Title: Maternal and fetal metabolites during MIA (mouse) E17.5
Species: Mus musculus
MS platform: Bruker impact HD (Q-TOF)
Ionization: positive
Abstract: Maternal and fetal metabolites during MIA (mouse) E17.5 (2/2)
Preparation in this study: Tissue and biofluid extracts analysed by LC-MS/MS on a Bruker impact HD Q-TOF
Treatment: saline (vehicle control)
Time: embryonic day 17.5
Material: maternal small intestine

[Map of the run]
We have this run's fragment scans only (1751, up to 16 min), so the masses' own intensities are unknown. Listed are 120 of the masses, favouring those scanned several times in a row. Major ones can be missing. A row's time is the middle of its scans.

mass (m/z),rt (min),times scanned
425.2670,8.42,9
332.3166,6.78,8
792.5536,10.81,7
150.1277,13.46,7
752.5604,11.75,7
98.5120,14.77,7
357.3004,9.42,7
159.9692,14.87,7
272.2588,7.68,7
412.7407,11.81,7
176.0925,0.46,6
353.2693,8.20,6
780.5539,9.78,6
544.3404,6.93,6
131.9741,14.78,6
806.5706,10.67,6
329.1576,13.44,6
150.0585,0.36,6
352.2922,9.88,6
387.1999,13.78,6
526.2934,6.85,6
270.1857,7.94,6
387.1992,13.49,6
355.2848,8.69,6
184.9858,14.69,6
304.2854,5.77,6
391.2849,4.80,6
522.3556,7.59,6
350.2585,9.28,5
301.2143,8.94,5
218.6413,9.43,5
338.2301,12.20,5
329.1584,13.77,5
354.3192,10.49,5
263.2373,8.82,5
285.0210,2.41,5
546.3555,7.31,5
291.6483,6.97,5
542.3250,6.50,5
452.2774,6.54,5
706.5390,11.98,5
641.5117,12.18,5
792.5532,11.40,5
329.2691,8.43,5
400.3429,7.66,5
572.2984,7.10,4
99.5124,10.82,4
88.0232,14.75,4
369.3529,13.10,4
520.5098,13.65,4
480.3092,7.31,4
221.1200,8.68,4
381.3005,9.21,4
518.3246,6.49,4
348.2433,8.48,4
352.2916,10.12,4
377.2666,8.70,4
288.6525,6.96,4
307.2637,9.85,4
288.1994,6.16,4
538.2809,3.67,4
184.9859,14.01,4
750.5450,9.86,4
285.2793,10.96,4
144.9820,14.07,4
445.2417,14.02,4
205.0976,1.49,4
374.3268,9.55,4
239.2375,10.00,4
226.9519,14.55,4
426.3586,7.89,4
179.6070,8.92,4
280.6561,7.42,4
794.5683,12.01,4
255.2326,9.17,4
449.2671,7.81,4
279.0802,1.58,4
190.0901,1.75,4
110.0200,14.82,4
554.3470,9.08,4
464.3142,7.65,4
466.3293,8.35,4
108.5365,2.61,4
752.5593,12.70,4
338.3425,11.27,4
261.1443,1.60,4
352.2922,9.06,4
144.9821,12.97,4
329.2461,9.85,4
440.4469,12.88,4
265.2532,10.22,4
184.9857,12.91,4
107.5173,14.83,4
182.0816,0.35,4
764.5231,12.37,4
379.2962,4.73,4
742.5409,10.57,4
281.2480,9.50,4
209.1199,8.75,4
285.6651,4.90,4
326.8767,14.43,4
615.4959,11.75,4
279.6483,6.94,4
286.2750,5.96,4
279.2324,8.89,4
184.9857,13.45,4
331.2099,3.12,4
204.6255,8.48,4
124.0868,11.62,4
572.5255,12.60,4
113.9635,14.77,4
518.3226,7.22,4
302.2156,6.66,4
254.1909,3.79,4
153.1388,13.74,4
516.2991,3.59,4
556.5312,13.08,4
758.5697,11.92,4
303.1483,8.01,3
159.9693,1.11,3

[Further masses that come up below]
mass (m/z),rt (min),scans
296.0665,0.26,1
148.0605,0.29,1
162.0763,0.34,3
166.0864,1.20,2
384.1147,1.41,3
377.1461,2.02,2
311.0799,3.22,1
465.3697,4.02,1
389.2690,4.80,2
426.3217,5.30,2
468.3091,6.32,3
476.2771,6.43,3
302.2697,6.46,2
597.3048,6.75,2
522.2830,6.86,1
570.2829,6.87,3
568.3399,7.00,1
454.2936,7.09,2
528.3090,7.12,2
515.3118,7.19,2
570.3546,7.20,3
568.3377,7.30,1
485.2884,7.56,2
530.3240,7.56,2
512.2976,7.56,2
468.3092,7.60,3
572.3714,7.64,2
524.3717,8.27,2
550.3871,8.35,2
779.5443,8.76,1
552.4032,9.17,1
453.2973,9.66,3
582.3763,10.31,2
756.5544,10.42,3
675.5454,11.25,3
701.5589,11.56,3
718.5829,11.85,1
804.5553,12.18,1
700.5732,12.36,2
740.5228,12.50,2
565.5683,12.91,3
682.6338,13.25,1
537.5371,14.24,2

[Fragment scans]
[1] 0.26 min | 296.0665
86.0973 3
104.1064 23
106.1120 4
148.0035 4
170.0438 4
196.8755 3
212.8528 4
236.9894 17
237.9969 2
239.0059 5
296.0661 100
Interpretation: [M+K]+ of C8H20NO6P, probably Glycero-3-phosphocholine, C[N+](C)(C)CCOP(=O)([O-])OCC(O)CO.

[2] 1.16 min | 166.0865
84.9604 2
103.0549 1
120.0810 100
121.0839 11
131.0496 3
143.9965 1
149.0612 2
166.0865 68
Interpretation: [M+H]+ of C9H11NO2: Phenylalanine, NC(Cc1ccccc1)C(=O)O. Confidence 0.93. Likely class: Carboxylic acids and derivatives.
Possible structures for C9H11NO2 [M+H]+ (probability):
  Phenylalanine, NC(Cc1ccccc1)C(=O)O (0.93)
  something else (0.07)
Annotated peaks:
  166.0865 precursor
  120.0810 C8H10N+ phenylalanine immonium

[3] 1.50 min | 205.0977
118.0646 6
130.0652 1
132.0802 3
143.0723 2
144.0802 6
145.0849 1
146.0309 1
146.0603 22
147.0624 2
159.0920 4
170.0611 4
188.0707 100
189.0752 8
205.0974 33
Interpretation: Neutral formula C11H12N2O2 ([M+H]+); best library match Tryptophan, SMILES NC(Cc1c[nH]c2ccccc12)C(=O)O. Alternative with the same formula: O=C(O)CNCc1c[nH]c2ccccc12. Belongs to Organoheterocyclic compounds / Indoles and derivatives.
Annotated peaks:
  205.0974 precursor
  188.0707 C11H10NO2+ (loss of NH3)
  159.0920 C10H11N2+ (loss of CH2O2)
  146.0603 C9H8NO+ (loss of C2H5NO)
  144.0802 C10H10N+ (loss of CH3NO2)
  132.0802 C9H10N+ (loss of C2H3NO2)
  118.0646 C8H8N+ (loss of C3H5NO2)

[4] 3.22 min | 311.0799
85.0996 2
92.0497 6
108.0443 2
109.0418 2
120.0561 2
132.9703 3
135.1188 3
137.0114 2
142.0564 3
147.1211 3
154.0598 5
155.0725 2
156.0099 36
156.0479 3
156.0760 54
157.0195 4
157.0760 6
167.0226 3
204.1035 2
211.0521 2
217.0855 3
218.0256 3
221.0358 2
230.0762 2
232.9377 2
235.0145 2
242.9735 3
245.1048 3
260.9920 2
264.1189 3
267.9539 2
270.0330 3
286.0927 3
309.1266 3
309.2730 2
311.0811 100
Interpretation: Tentatively Sulfadimethoxine, COc1cc(NS(=O)(=O)c2ccc(N)cc2)nc(OC)n1 or a related isomer (C12H14N4O4S, [M+H]+). A better scan would help confirm this. Confidence 0.55.
Possible structures for C12H14N4O4S [M+H]+ (probability):
  Sulfadimethoxine, COc1cc(NS(=O)(=O)c2ccc(N)cc2)nc(OC)n1 (0.40)
  Sulfadoxine, COc1ncnc(NS(=O)(=O)c2ccc(N)cc2)c1OC (0.10)
  sulphamoprine, COc1cc(OC)nc(NS(=O)(=O)c2ccc(N)cc2)n1 (0.09)
  something else (0.41)
Annotated peaks:
  311.0811 precursor
  157.0760 C10H9N2+
  156.0760 C6H10N3O2+
  156.0479 C7H10NOS+
  156.0099 C4H4N4OS+•
  132.9703 C2HN2O3S+
  120.0561 C6H6N3+
  92.0497 C6H6N+

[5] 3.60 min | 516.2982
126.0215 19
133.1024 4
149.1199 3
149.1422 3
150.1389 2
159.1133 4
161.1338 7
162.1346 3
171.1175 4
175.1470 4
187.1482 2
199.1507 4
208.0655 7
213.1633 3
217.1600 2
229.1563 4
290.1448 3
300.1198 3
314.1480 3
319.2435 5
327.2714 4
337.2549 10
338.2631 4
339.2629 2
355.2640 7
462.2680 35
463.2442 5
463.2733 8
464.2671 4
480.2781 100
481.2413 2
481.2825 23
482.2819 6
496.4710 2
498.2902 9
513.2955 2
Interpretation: [M+H]+ of C26H45NO7S. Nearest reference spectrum taurohyocholic acid, CC(CCC(=O)NCCS(=O)(=O)O)C1CCC2C3C(O)C(O)C4CC(O)CCC4(C)C3CCC12C; the fit is partial, so an isomer is as likely. (Lipids and lipid-like molecules / Steroids and steroid derivatives).
Annotated peaks:
  498.2902 C26H44NO6S+ (loss of H2O)
  480.2781 C26H42NO5S+ (loss of 2 H2O)
  464.2671 C22H42NO7S+ (loss of C4H4)
  462.2680 C26H40NO4S+ (loss of 3 H2O)
  355.2640 C24H35O2+
  337.2549 C21H37OS+
  126.0215 C2H8NO3S+

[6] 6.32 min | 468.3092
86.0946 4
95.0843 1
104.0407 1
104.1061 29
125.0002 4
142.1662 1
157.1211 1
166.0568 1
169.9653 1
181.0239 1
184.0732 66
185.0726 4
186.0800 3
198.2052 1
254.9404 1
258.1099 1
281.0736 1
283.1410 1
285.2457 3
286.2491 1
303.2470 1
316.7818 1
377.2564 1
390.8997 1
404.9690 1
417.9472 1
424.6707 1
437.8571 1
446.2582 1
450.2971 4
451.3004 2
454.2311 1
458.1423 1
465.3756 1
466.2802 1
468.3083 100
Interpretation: lysophosphatidylcholine; LPC 14:0; C22H46NO7P; [M+H]+. Branching and the place of the chain on the backbone are not determined.
Annotated peaks:
  468.3083 precursor
  450.2971 C22H45NO6P+ (loss of H2O)
  184.0732 C5H15NO4P+
  125.0002 C2H6O4P+
  104.1061 C5H14NO+

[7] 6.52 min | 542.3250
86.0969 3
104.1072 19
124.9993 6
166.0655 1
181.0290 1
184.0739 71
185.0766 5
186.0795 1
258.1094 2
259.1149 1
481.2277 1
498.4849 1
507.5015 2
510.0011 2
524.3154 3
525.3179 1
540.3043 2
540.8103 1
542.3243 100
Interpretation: Level 3: LPC 20:5 | C28H48NO7P | [M+H]+. Double-bond position and branching are not determined.
Annotated peaks:
  542.3243 precursor
  524.3154 C28H47NO6P+ (loss of H2O)
  184.0739 C5H15NO4P+
  124.9993 C2H6O4P+
  104.1072 C5H14NO+
  86.0969 C5H12N+

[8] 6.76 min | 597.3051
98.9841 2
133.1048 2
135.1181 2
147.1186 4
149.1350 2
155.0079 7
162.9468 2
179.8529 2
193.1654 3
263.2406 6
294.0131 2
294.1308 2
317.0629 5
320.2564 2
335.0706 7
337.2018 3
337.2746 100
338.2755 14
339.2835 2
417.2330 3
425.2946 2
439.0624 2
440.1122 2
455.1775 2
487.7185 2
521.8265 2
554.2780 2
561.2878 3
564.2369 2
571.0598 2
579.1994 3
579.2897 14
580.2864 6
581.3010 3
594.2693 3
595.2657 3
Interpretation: Tentatively the lipid LPI 18:2 (C27H49O12P, [M+H]+). A better scan would help confirm this. Confidence 0.60.
Annotated peaks:
  337.2746 C21H37O3+
  317.0629 C9H18O10P+

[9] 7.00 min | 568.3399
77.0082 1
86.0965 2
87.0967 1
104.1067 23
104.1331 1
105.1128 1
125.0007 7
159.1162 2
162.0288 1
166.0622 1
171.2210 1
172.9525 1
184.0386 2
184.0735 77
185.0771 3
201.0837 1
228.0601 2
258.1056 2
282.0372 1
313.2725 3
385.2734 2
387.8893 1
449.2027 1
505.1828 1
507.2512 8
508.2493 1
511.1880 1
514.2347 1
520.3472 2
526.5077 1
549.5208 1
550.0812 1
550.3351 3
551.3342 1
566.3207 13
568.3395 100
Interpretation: Lipid: LPC 22:6 (C30H50NO7P, [M+H]+).
Annotated peaks:
  568.3395 precursor
  184.0735 C5H15NO4P+
  125.0007 C2H6O4P+
  104.1067 C5H14NO+

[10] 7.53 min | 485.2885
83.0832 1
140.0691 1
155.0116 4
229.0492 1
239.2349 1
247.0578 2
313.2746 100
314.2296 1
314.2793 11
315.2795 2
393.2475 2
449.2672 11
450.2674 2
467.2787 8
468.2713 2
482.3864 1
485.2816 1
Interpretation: C22H45O9P, seen as [M+H]+: LPG 16:0. Belongs to lysophosphatidylglycerol.
Annotated peaks:
  449.2672 C22H42O7P+ (loss of 2 H2O)
  313.2746 C19H37O3+
  247.0578 C6H16O8P+

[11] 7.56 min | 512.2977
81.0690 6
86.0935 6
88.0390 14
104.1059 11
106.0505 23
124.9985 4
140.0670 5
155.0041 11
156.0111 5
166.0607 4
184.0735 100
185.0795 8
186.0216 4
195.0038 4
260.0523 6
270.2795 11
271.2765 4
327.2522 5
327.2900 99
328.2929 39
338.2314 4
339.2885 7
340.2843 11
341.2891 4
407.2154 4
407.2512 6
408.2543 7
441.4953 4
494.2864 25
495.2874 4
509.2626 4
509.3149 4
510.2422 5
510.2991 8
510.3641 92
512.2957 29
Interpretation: Probably LPS 17:0, C23H46NO9P, as [M+H]+. Confidence 0.89.
Annotated peaks:
  512.2957 precursor
  494.2864 C23H45NO8P+ (loss of H2O)
  340.2843 C20H38NO3+
  339.2885 C21H39O3+
  327.2900 C20H39O3+
  327.2522 C19H35O4+
  270.2795 C17H36NO+
  260.0523 C6H15NO8P+
  184.0735 C5H15NO4P+
  106.0505 C3H8NO3+
  88.0390 C3H6NO2+
  81.0690 C6H9+

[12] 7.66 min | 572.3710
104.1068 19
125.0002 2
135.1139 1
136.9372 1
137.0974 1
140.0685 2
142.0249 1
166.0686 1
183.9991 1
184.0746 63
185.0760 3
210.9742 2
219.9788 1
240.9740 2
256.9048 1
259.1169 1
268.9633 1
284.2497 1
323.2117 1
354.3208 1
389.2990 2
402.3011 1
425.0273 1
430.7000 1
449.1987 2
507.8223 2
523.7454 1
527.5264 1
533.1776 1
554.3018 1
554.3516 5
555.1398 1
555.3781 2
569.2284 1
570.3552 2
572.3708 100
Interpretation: Lipid: LPC 22:4 (C30H54NO7P, [M+H]+). The chain is known only by its carbons and double bonds.
Annotated peaks:
  572.3708 precursor
  104.1068 C5H14NO+

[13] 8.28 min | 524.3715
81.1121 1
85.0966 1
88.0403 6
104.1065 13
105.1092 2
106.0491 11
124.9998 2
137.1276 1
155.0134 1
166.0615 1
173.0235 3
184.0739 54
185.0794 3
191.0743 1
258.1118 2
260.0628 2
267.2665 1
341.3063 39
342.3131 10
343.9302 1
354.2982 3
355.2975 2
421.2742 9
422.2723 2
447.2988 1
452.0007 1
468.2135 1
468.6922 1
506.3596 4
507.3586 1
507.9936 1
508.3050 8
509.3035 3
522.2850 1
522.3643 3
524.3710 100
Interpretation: Lipid: LPC 18:0 (C26H54NO7P, [M+H]+). The spectrum gives chain length, not branching or attachment site.
Annotated peaks:
  506.3596 C26H53NO6P+ (loss of H2O)
  184.0739 C5H15NO4P+
  124.9998 C2H6O4P+
  106.0491 C3H8NO3+
  104.1065 C5H14NO+
  88.0403 C3H6NO2+

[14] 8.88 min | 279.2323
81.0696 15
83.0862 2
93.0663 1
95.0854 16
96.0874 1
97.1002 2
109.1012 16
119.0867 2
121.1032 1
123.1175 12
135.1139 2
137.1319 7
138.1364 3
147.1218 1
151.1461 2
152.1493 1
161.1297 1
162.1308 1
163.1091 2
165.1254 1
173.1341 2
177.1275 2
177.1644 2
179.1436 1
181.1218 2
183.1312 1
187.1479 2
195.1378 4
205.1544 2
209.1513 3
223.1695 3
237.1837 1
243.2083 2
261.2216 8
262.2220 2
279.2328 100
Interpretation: Probably FA 18:3, C18H30O2, as [M+H]+. Confidence 0.80.
Annotated peaks:
  279.2328 precursor
  261.2216 C18H29O+ (loss of H2O)
  223.1695 C14H23O2+ (loss of C4H8)
  195.1378 C12H19O2+ (loss of C6H12)
  181.1218 C11H17O2+ (loss of C7H14)
  179.1436 C12H19O+
  177.1644 C13H21+
  177.1275 C12H17O+
  137.1319 C10H17+
  123.1175 C9H15+
  109.1012 C8H13+
  95.0854 C7H11+
  83.0862 C6H11+
  81.0696 C6H9+

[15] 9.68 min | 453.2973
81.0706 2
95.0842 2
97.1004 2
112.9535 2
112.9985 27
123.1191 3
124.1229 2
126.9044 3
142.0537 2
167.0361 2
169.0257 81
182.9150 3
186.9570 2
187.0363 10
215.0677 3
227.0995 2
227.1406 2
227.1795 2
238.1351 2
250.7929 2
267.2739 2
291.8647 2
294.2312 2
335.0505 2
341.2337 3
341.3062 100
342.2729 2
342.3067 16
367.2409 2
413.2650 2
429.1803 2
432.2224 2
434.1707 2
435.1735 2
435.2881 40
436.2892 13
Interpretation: Tentatively CCCCCCCCCCCCCCCCCC(=O)OCC(O)COP(=O)(O)OC or a related isomer (C22H45O7P, [M+H]+). Confidence 0.52. Likely class: Glycerophospholipids.
Possible structures for C22H45O7P [M+H]+ (probability):
  CCCCCCCCCCCCCCCCCC(=O)OCC(O)COP(=O)(O)OC (0.37)
  CCCCCCCCCCCCCCCCCC(=O)OC(CO)COP(=O)(O)OC (in silico) (0.03)
  something else (0.60)
Annotated peaks:
  435.2881 C22H44O6P+ (loss of H2O)
  341.3062 C21H41O3+
  187.0363 C4H12O6P+
  169.0257 C4H10O5P+

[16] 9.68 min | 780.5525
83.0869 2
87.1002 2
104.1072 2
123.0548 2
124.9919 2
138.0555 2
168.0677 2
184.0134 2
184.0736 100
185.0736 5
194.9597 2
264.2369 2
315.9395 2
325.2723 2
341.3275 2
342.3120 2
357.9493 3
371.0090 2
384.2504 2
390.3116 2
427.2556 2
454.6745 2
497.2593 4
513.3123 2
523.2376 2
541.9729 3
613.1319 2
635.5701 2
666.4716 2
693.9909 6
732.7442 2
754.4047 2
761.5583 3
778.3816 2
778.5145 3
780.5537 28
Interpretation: Fragments are those of a phosphatidylcholine. Mass fits PC 36:5, C44H78NO8P, as [M+H]+.
Annotated peaks:
  780.5537 precursor
  184.0736 C5H15NO4P+

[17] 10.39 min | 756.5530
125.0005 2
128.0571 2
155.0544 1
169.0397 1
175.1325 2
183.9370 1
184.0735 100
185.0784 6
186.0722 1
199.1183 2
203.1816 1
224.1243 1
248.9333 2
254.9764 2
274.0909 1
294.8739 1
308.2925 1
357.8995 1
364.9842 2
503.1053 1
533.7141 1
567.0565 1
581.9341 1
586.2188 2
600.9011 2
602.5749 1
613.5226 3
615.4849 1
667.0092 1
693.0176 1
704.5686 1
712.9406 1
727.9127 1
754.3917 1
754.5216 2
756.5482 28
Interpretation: Fragments are those of a phosphatidylcholine. Mass fits PC 34:3, C42H78NO8P, as [M+H]+. Sum composition; the individual chains are not resolved.
Annotated peaks:
  756.5482 precursor
  184.0735 C5H15NO4P+

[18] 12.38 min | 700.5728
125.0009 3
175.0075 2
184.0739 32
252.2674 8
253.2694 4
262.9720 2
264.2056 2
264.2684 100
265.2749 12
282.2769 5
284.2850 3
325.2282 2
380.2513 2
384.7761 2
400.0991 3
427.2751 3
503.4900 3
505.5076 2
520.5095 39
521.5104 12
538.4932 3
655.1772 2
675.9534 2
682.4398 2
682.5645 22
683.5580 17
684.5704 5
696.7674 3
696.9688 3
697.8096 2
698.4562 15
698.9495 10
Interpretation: Fragments are those of a hexosylceramide. Mass fits HexCer 18:1;O2/16:0, C40H77NO8, as [M+H]+.
Annotated peaks:
  520.5095 C34H66NO2+
  264.2684 C18H34N+

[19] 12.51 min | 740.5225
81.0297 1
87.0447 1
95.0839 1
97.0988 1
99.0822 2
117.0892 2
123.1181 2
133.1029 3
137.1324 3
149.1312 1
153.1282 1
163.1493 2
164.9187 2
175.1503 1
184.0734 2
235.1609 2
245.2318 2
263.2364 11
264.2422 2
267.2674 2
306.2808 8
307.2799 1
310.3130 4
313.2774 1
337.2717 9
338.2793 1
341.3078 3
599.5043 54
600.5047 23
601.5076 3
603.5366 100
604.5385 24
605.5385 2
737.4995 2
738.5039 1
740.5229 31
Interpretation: PE 36:4, C41H74NO8P, [M+H]+; phosphatidylethanolamine by its class-specific fragments. Only the total of carbons and double bonds is known.
Annotated peaks:
  740.5229 precursor
  603.5366 C39H71O4+
  599.5043 C39H67O4+
  263.2364 C18H31O+

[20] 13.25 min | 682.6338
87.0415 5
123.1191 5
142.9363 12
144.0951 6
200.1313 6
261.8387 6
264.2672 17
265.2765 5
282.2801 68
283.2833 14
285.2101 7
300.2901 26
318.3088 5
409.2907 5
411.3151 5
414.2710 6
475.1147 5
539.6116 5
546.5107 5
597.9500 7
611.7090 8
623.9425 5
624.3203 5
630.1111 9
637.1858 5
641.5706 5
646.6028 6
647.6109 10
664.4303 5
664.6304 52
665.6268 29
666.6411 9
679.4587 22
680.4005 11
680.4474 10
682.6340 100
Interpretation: Probably Cer 42:1;O4, C42H83NO5, as [M+H]+.

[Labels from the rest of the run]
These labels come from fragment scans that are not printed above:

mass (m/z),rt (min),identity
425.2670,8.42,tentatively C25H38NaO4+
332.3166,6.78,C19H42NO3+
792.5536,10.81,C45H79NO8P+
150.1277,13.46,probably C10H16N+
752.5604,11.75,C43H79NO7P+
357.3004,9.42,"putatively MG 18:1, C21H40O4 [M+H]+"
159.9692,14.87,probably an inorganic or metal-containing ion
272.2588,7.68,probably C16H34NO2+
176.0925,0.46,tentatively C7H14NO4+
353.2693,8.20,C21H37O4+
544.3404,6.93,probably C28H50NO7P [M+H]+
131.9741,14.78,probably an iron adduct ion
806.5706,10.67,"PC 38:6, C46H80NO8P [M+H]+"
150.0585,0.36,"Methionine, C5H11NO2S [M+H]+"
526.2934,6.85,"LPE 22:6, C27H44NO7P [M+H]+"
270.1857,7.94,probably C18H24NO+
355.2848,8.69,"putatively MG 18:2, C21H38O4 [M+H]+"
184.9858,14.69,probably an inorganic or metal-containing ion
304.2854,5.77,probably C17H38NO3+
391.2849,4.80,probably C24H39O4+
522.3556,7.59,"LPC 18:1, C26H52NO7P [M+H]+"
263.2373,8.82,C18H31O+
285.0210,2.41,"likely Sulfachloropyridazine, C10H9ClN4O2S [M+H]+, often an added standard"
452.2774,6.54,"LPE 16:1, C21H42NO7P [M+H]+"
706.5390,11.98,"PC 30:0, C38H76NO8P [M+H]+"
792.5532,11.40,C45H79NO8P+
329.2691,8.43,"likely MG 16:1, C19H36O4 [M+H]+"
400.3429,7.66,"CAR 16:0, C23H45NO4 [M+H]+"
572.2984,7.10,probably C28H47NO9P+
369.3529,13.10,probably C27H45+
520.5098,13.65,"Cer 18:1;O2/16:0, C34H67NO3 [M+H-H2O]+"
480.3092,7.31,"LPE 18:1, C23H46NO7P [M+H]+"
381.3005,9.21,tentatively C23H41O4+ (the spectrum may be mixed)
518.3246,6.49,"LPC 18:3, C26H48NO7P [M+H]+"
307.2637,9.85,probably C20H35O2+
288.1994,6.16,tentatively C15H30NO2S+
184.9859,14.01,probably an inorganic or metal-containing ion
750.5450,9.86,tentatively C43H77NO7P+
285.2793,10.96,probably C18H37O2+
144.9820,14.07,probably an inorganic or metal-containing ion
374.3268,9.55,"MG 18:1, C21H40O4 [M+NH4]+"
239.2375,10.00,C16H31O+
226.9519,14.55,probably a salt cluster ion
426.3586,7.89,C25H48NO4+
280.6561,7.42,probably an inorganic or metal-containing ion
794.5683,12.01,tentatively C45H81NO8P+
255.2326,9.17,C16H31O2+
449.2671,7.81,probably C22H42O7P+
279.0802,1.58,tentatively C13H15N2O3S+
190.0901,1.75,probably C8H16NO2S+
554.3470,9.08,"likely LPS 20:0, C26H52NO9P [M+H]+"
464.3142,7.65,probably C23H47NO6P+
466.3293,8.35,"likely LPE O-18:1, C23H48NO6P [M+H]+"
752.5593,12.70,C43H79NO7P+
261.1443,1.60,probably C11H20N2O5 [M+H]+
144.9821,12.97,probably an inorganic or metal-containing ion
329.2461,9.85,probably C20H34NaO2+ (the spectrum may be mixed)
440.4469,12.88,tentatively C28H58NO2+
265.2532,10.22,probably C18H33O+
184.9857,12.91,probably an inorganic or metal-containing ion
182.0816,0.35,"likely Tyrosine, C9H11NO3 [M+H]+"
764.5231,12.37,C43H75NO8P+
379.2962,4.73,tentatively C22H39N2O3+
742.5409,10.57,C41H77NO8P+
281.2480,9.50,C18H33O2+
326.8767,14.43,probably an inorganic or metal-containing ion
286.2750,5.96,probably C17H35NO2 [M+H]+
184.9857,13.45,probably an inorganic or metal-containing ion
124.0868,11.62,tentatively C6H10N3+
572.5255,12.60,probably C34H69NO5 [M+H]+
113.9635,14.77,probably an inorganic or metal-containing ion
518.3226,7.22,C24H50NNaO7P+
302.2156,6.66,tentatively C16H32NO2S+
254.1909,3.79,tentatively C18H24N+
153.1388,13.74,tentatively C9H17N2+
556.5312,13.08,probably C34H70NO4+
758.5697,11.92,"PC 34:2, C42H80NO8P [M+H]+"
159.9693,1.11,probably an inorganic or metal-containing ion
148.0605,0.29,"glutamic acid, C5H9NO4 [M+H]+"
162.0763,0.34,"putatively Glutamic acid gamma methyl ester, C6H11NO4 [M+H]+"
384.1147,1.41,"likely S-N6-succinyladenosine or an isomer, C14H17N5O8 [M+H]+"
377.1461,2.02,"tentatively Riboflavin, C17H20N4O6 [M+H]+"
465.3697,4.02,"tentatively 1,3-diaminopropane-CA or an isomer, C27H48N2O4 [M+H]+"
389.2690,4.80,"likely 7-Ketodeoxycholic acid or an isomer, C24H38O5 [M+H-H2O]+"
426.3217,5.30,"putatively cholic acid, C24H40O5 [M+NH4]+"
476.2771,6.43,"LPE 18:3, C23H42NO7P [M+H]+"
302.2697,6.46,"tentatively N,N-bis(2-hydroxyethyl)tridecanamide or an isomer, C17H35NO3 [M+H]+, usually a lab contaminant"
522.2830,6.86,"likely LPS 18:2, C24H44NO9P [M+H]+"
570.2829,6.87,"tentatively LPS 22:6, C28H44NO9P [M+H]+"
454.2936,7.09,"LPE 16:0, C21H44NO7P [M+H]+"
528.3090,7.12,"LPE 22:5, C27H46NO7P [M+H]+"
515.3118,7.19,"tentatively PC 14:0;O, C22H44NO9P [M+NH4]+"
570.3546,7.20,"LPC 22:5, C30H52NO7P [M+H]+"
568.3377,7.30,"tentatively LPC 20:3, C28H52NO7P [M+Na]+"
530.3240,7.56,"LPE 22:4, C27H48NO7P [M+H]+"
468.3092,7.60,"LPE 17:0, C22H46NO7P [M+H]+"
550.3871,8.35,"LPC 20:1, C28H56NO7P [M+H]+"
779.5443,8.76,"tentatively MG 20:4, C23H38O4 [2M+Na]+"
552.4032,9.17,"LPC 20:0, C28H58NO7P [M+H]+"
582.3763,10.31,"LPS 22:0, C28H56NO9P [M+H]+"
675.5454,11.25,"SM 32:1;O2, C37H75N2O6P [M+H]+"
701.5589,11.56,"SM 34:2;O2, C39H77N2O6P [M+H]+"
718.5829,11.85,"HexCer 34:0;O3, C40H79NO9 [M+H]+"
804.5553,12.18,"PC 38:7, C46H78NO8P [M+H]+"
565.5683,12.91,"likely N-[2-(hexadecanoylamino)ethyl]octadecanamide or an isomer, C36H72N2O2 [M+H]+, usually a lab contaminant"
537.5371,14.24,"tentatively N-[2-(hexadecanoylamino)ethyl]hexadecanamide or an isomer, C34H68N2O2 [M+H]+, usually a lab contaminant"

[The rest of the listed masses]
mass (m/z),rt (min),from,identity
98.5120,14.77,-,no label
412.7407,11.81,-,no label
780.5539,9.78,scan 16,"PC 36:5, C44H78NO8P [M+H]+"
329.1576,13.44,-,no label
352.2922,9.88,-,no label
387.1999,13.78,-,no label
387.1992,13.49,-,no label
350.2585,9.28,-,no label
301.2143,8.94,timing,probably [M+Na]+ of the molecule that gives 279.2324 (likely FA 18:3)
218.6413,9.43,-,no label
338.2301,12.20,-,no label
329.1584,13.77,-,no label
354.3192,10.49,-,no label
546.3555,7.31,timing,probably [M+H]+ of the molecule that gives 568.3377 (tentatively LPC 20:3)
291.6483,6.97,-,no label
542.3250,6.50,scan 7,"LPC 20:5, C28H48NO7P [M+H]+"
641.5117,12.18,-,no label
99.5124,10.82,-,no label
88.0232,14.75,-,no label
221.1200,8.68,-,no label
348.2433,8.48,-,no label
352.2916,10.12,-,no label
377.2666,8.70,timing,probably [M+Na]+ of the molecule that gives 355.2848 (putatively MG 18:2)
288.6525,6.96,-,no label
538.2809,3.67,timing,probably [M+Na]+ of the molecule that gives 516.2991 (tentatively taurohyocholic acid or an isomer)
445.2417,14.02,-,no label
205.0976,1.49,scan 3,"putatively Tryptophan or an isomer, C11H12N2O2 [M+H]+"
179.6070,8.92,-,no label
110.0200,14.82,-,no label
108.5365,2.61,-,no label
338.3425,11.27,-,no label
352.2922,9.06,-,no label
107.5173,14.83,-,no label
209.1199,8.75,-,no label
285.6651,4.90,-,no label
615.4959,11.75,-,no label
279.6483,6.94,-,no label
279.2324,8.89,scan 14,"likely FA 18:3, C18H30O2 [M+H]+"
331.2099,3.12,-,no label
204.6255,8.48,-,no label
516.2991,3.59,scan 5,"tentatively taurohyocholic acid or an isomer, C26H45NO7S [M+H]+"
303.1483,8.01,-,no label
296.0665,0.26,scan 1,"likely Glycero-3-phosphocholine, C8H20NO6P [M+K]+"
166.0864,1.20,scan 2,"Phenylalanine, C9H11NO2 [M+H]+"
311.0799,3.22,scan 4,"tentatively Sulfadimethoxine or an isomer, C12H14N4O4S [M+H]+, often an added standard"
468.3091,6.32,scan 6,"LPC 14:0, C22H46NO7P [M+H]+"
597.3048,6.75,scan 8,"tentatively LPI 18:2, C27H49O12P [M+H]+"
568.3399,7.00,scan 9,"LPC 22:6, C30H50NO7P [M+H]+"
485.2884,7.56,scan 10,"putatively LPG 16:0, C22H45O9P [M+H]+"
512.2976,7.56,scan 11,"likely LPS 17:0, C23H46NO9P [M+H]+"
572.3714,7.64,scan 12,"LPC 22:4, C30H54NO7P [M+H]+"
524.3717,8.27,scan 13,"LPC 18:0, C26H54NO7P [M+H]+"
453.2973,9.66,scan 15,"tentatively CCCCCCCCCCCCCCCCCC(=O)OCC(O)COP(=O)(O)OC or an isomer, C22H45O7P [M+H]+"
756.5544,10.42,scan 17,"PC 34:3, C42H78NO8P [M+H]+"
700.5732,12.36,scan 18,"HexCer 18:1;O2/16:0, C40H77NO8 [M+H]+"
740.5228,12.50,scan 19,"PE 36:4, C41H74NO8P [M+H]+"
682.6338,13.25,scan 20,"likely Cer 42:1;O4, C42H83NO5 [M+H]+"

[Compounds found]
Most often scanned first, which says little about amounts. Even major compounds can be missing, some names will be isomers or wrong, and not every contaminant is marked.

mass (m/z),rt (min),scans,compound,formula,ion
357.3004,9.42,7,putatively MG 18:1,C21H40O4,[M+H]+
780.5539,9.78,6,PC 36:5,C44H78NO8P,[M+H]+
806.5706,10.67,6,PC 38:6,C46H80NO8P,[M+H]+
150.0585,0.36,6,Methionine,C5H11NO2S,[M+H]+
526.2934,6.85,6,LPE 22:6,C27H44NO7P,[M+H]+
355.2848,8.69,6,putatively MG 18:2,C21H38O4,[M+H]+
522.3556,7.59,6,LPC 18:1,C26H52NO7P,[M+H]+
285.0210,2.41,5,"likely Sulfachloropyridazine, often an added standard",C10H9ClN4O2S,[M+H]+
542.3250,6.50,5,LPC 20:5,C28H48NO7P,[M+H]+
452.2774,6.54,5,LPE 16:1,C21H42NO7P,[M+H]+
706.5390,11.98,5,PC 30:0,C38H76NO8P,[M+H]+
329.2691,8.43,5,likely MG 16:1,C19H36O4,[M+H]+
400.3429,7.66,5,CAR 16:0,C23H45NO4,[M+H]+
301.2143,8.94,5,likely FA 18:3,C18H30O2,probably [M+Na]+
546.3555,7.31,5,tentatively LPC 20:3,C28H52NO7P,probably [M+H]+
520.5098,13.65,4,Cer 18:1;O2/16:0,C34H67NO3,[M+H-H2O]+
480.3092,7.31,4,LPE 18:1,C23H46NO7P,[M+H]+
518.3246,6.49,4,LPC 18:3,C26H48NO7P,[M+H]+
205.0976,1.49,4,putatively Tryptophan or an isomer,C11H12N2O2,[M+H]+
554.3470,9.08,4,likely LPS 20:0,C26H52NO9P,[M+H]+
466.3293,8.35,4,likely LPE O-18:1,C23H48NO6P,[M+H]+
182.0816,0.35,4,likely Tyrosine,C9H11NO3,[M+H]+
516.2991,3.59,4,tentatively taurohyocholic acid or an isomer,C26H45NO7S,[M+H]+
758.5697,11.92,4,PC 34:2,C42H80NO8P,[M+H]+
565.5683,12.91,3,"likely N-[2-(hexadecanoylamino)ethyl]octadecanamide or an isomer, usually a lab contaminant",C36H72N2O2,[M+H]+
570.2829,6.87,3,tentatively LPS 22:6,C28H44NO9P,[M+H]+
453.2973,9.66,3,tentatively CCCCCCCCCCCCCCCCCC(=O)OCC(O)COP(=O)(O)OC or an isomer,C22H45O7P,[M+H]+
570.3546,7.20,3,LPC 22:5,C30H52NO7P,[M+H]+
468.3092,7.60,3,LPE 17:0,C22H46NO7P,[M+H]+
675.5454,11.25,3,SM 32:1;O2,C37H75N2O6P,[M+H]+
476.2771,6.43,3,LPE 18:3,C23H42NO7P,[M+H]+
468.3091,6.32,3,LPC 14:0,C22H46NO7P,[M+H]+
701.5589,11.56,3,SM 34:2;O2,C39H77N2O6P,[M+H]+
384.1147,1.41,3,likely S-N6-succinyladenosine or an isomer,C14H17N5O8,[M+H]+
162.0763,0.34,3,putatively Glutamic acid gamma methyl ester,C6H11NO4,[M+H]+
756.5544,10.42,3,PC 34:3,C42H78NO8P,[M+H]+
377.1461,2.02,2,tentatively Riboflavin,C17H20N4O6,[M+H]+
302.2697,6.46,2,"tentatively N,N-bis(2-hydroxyethyl)tridecanamide or an isomer, usually a lab contaminant",C17H35NO3,[M+H]+
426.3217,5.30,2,putatively cholic acid,C24H40O5,[M+NH4]+
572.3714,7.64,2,LPC 22:4,C30H54NO7P,[M+H]+
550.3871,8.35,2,LPC 20:1,C28H56NO7P,[M+H]+
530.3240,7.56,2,LPE 22:4,C27H48NO7P,[M+H]+
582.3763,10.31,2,LPS 22:0,C28H56NO9P,[M+H]+
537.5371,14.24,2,"tentatively N-[2-(hexadecanoylamino)ethyl]hexadecanamide or an isomer, usually a lab contaminant",C34H68N2O2,[M+H]+
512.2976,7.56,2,likely LPS 17:0,C23H46NO9P,[M+H]+
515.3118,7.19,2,tentatively PC 14:0;O,C22H44NO9P,[M+NH4]+
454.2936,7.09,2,LPE 16:0,C21H44NO7P,[M+H]+
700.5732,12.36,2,HexCer 18:1;O2/16:0,C40H77NO8,[M+H]+
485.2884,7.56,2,putatively LPG 16:0,C22H45O9P,[M+H]+
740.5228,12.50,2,PE 36:4,C41H74NO8P,[M+H]+
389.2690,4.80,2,likely 7-Ketodeoxycholic acid or an isomer,C24H38O5,[M+H-H2O]+
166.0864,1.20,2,Phenylalanine,C9H11NO2,[M+H]+
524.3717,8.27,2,LPC 18:0,C26H54NO7P,[M+H]+
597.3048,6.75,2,tentatively LPI 18:2,C27H49O12P,[M+H]+
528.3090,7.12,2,LPE 22:5,C27H46NO7P,[M+H]+
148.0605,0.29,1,glutamic acid,C5H9NO4,[M+H]+
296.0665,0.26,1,likely Glycero-3-phosphocholine,C8H20NO6P,[M+K]+
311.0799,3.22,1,"tentatively Sulfadimethoxine or an isomer, often an added standard",C12H14N4O4S,[M+H]+
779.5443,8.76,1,tentatively MG 20:4,C23H38O4,[2M+Na]+
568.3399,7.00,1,LPC 22:6,C30H50NO7P,[M+H]+
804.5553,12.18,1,PC 38:7,C46H78NO8P,[M+H]+
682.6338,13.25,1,likely Cer 42:1;O4,C42H83NO5,[M+H]+
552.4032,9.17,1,LPC 20:0,C28H58NO7P,[M+H]+
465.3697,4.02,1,"tentatively 1,3-diaminopropane-CA or an isomer",C27H48N2O4,[M+H]+
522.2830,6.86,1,likely LPS 18:2,C24H44NO9P,[M+H]+
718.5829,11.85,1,HexCer 34:0;O3,C40H79NO9,[M+H]+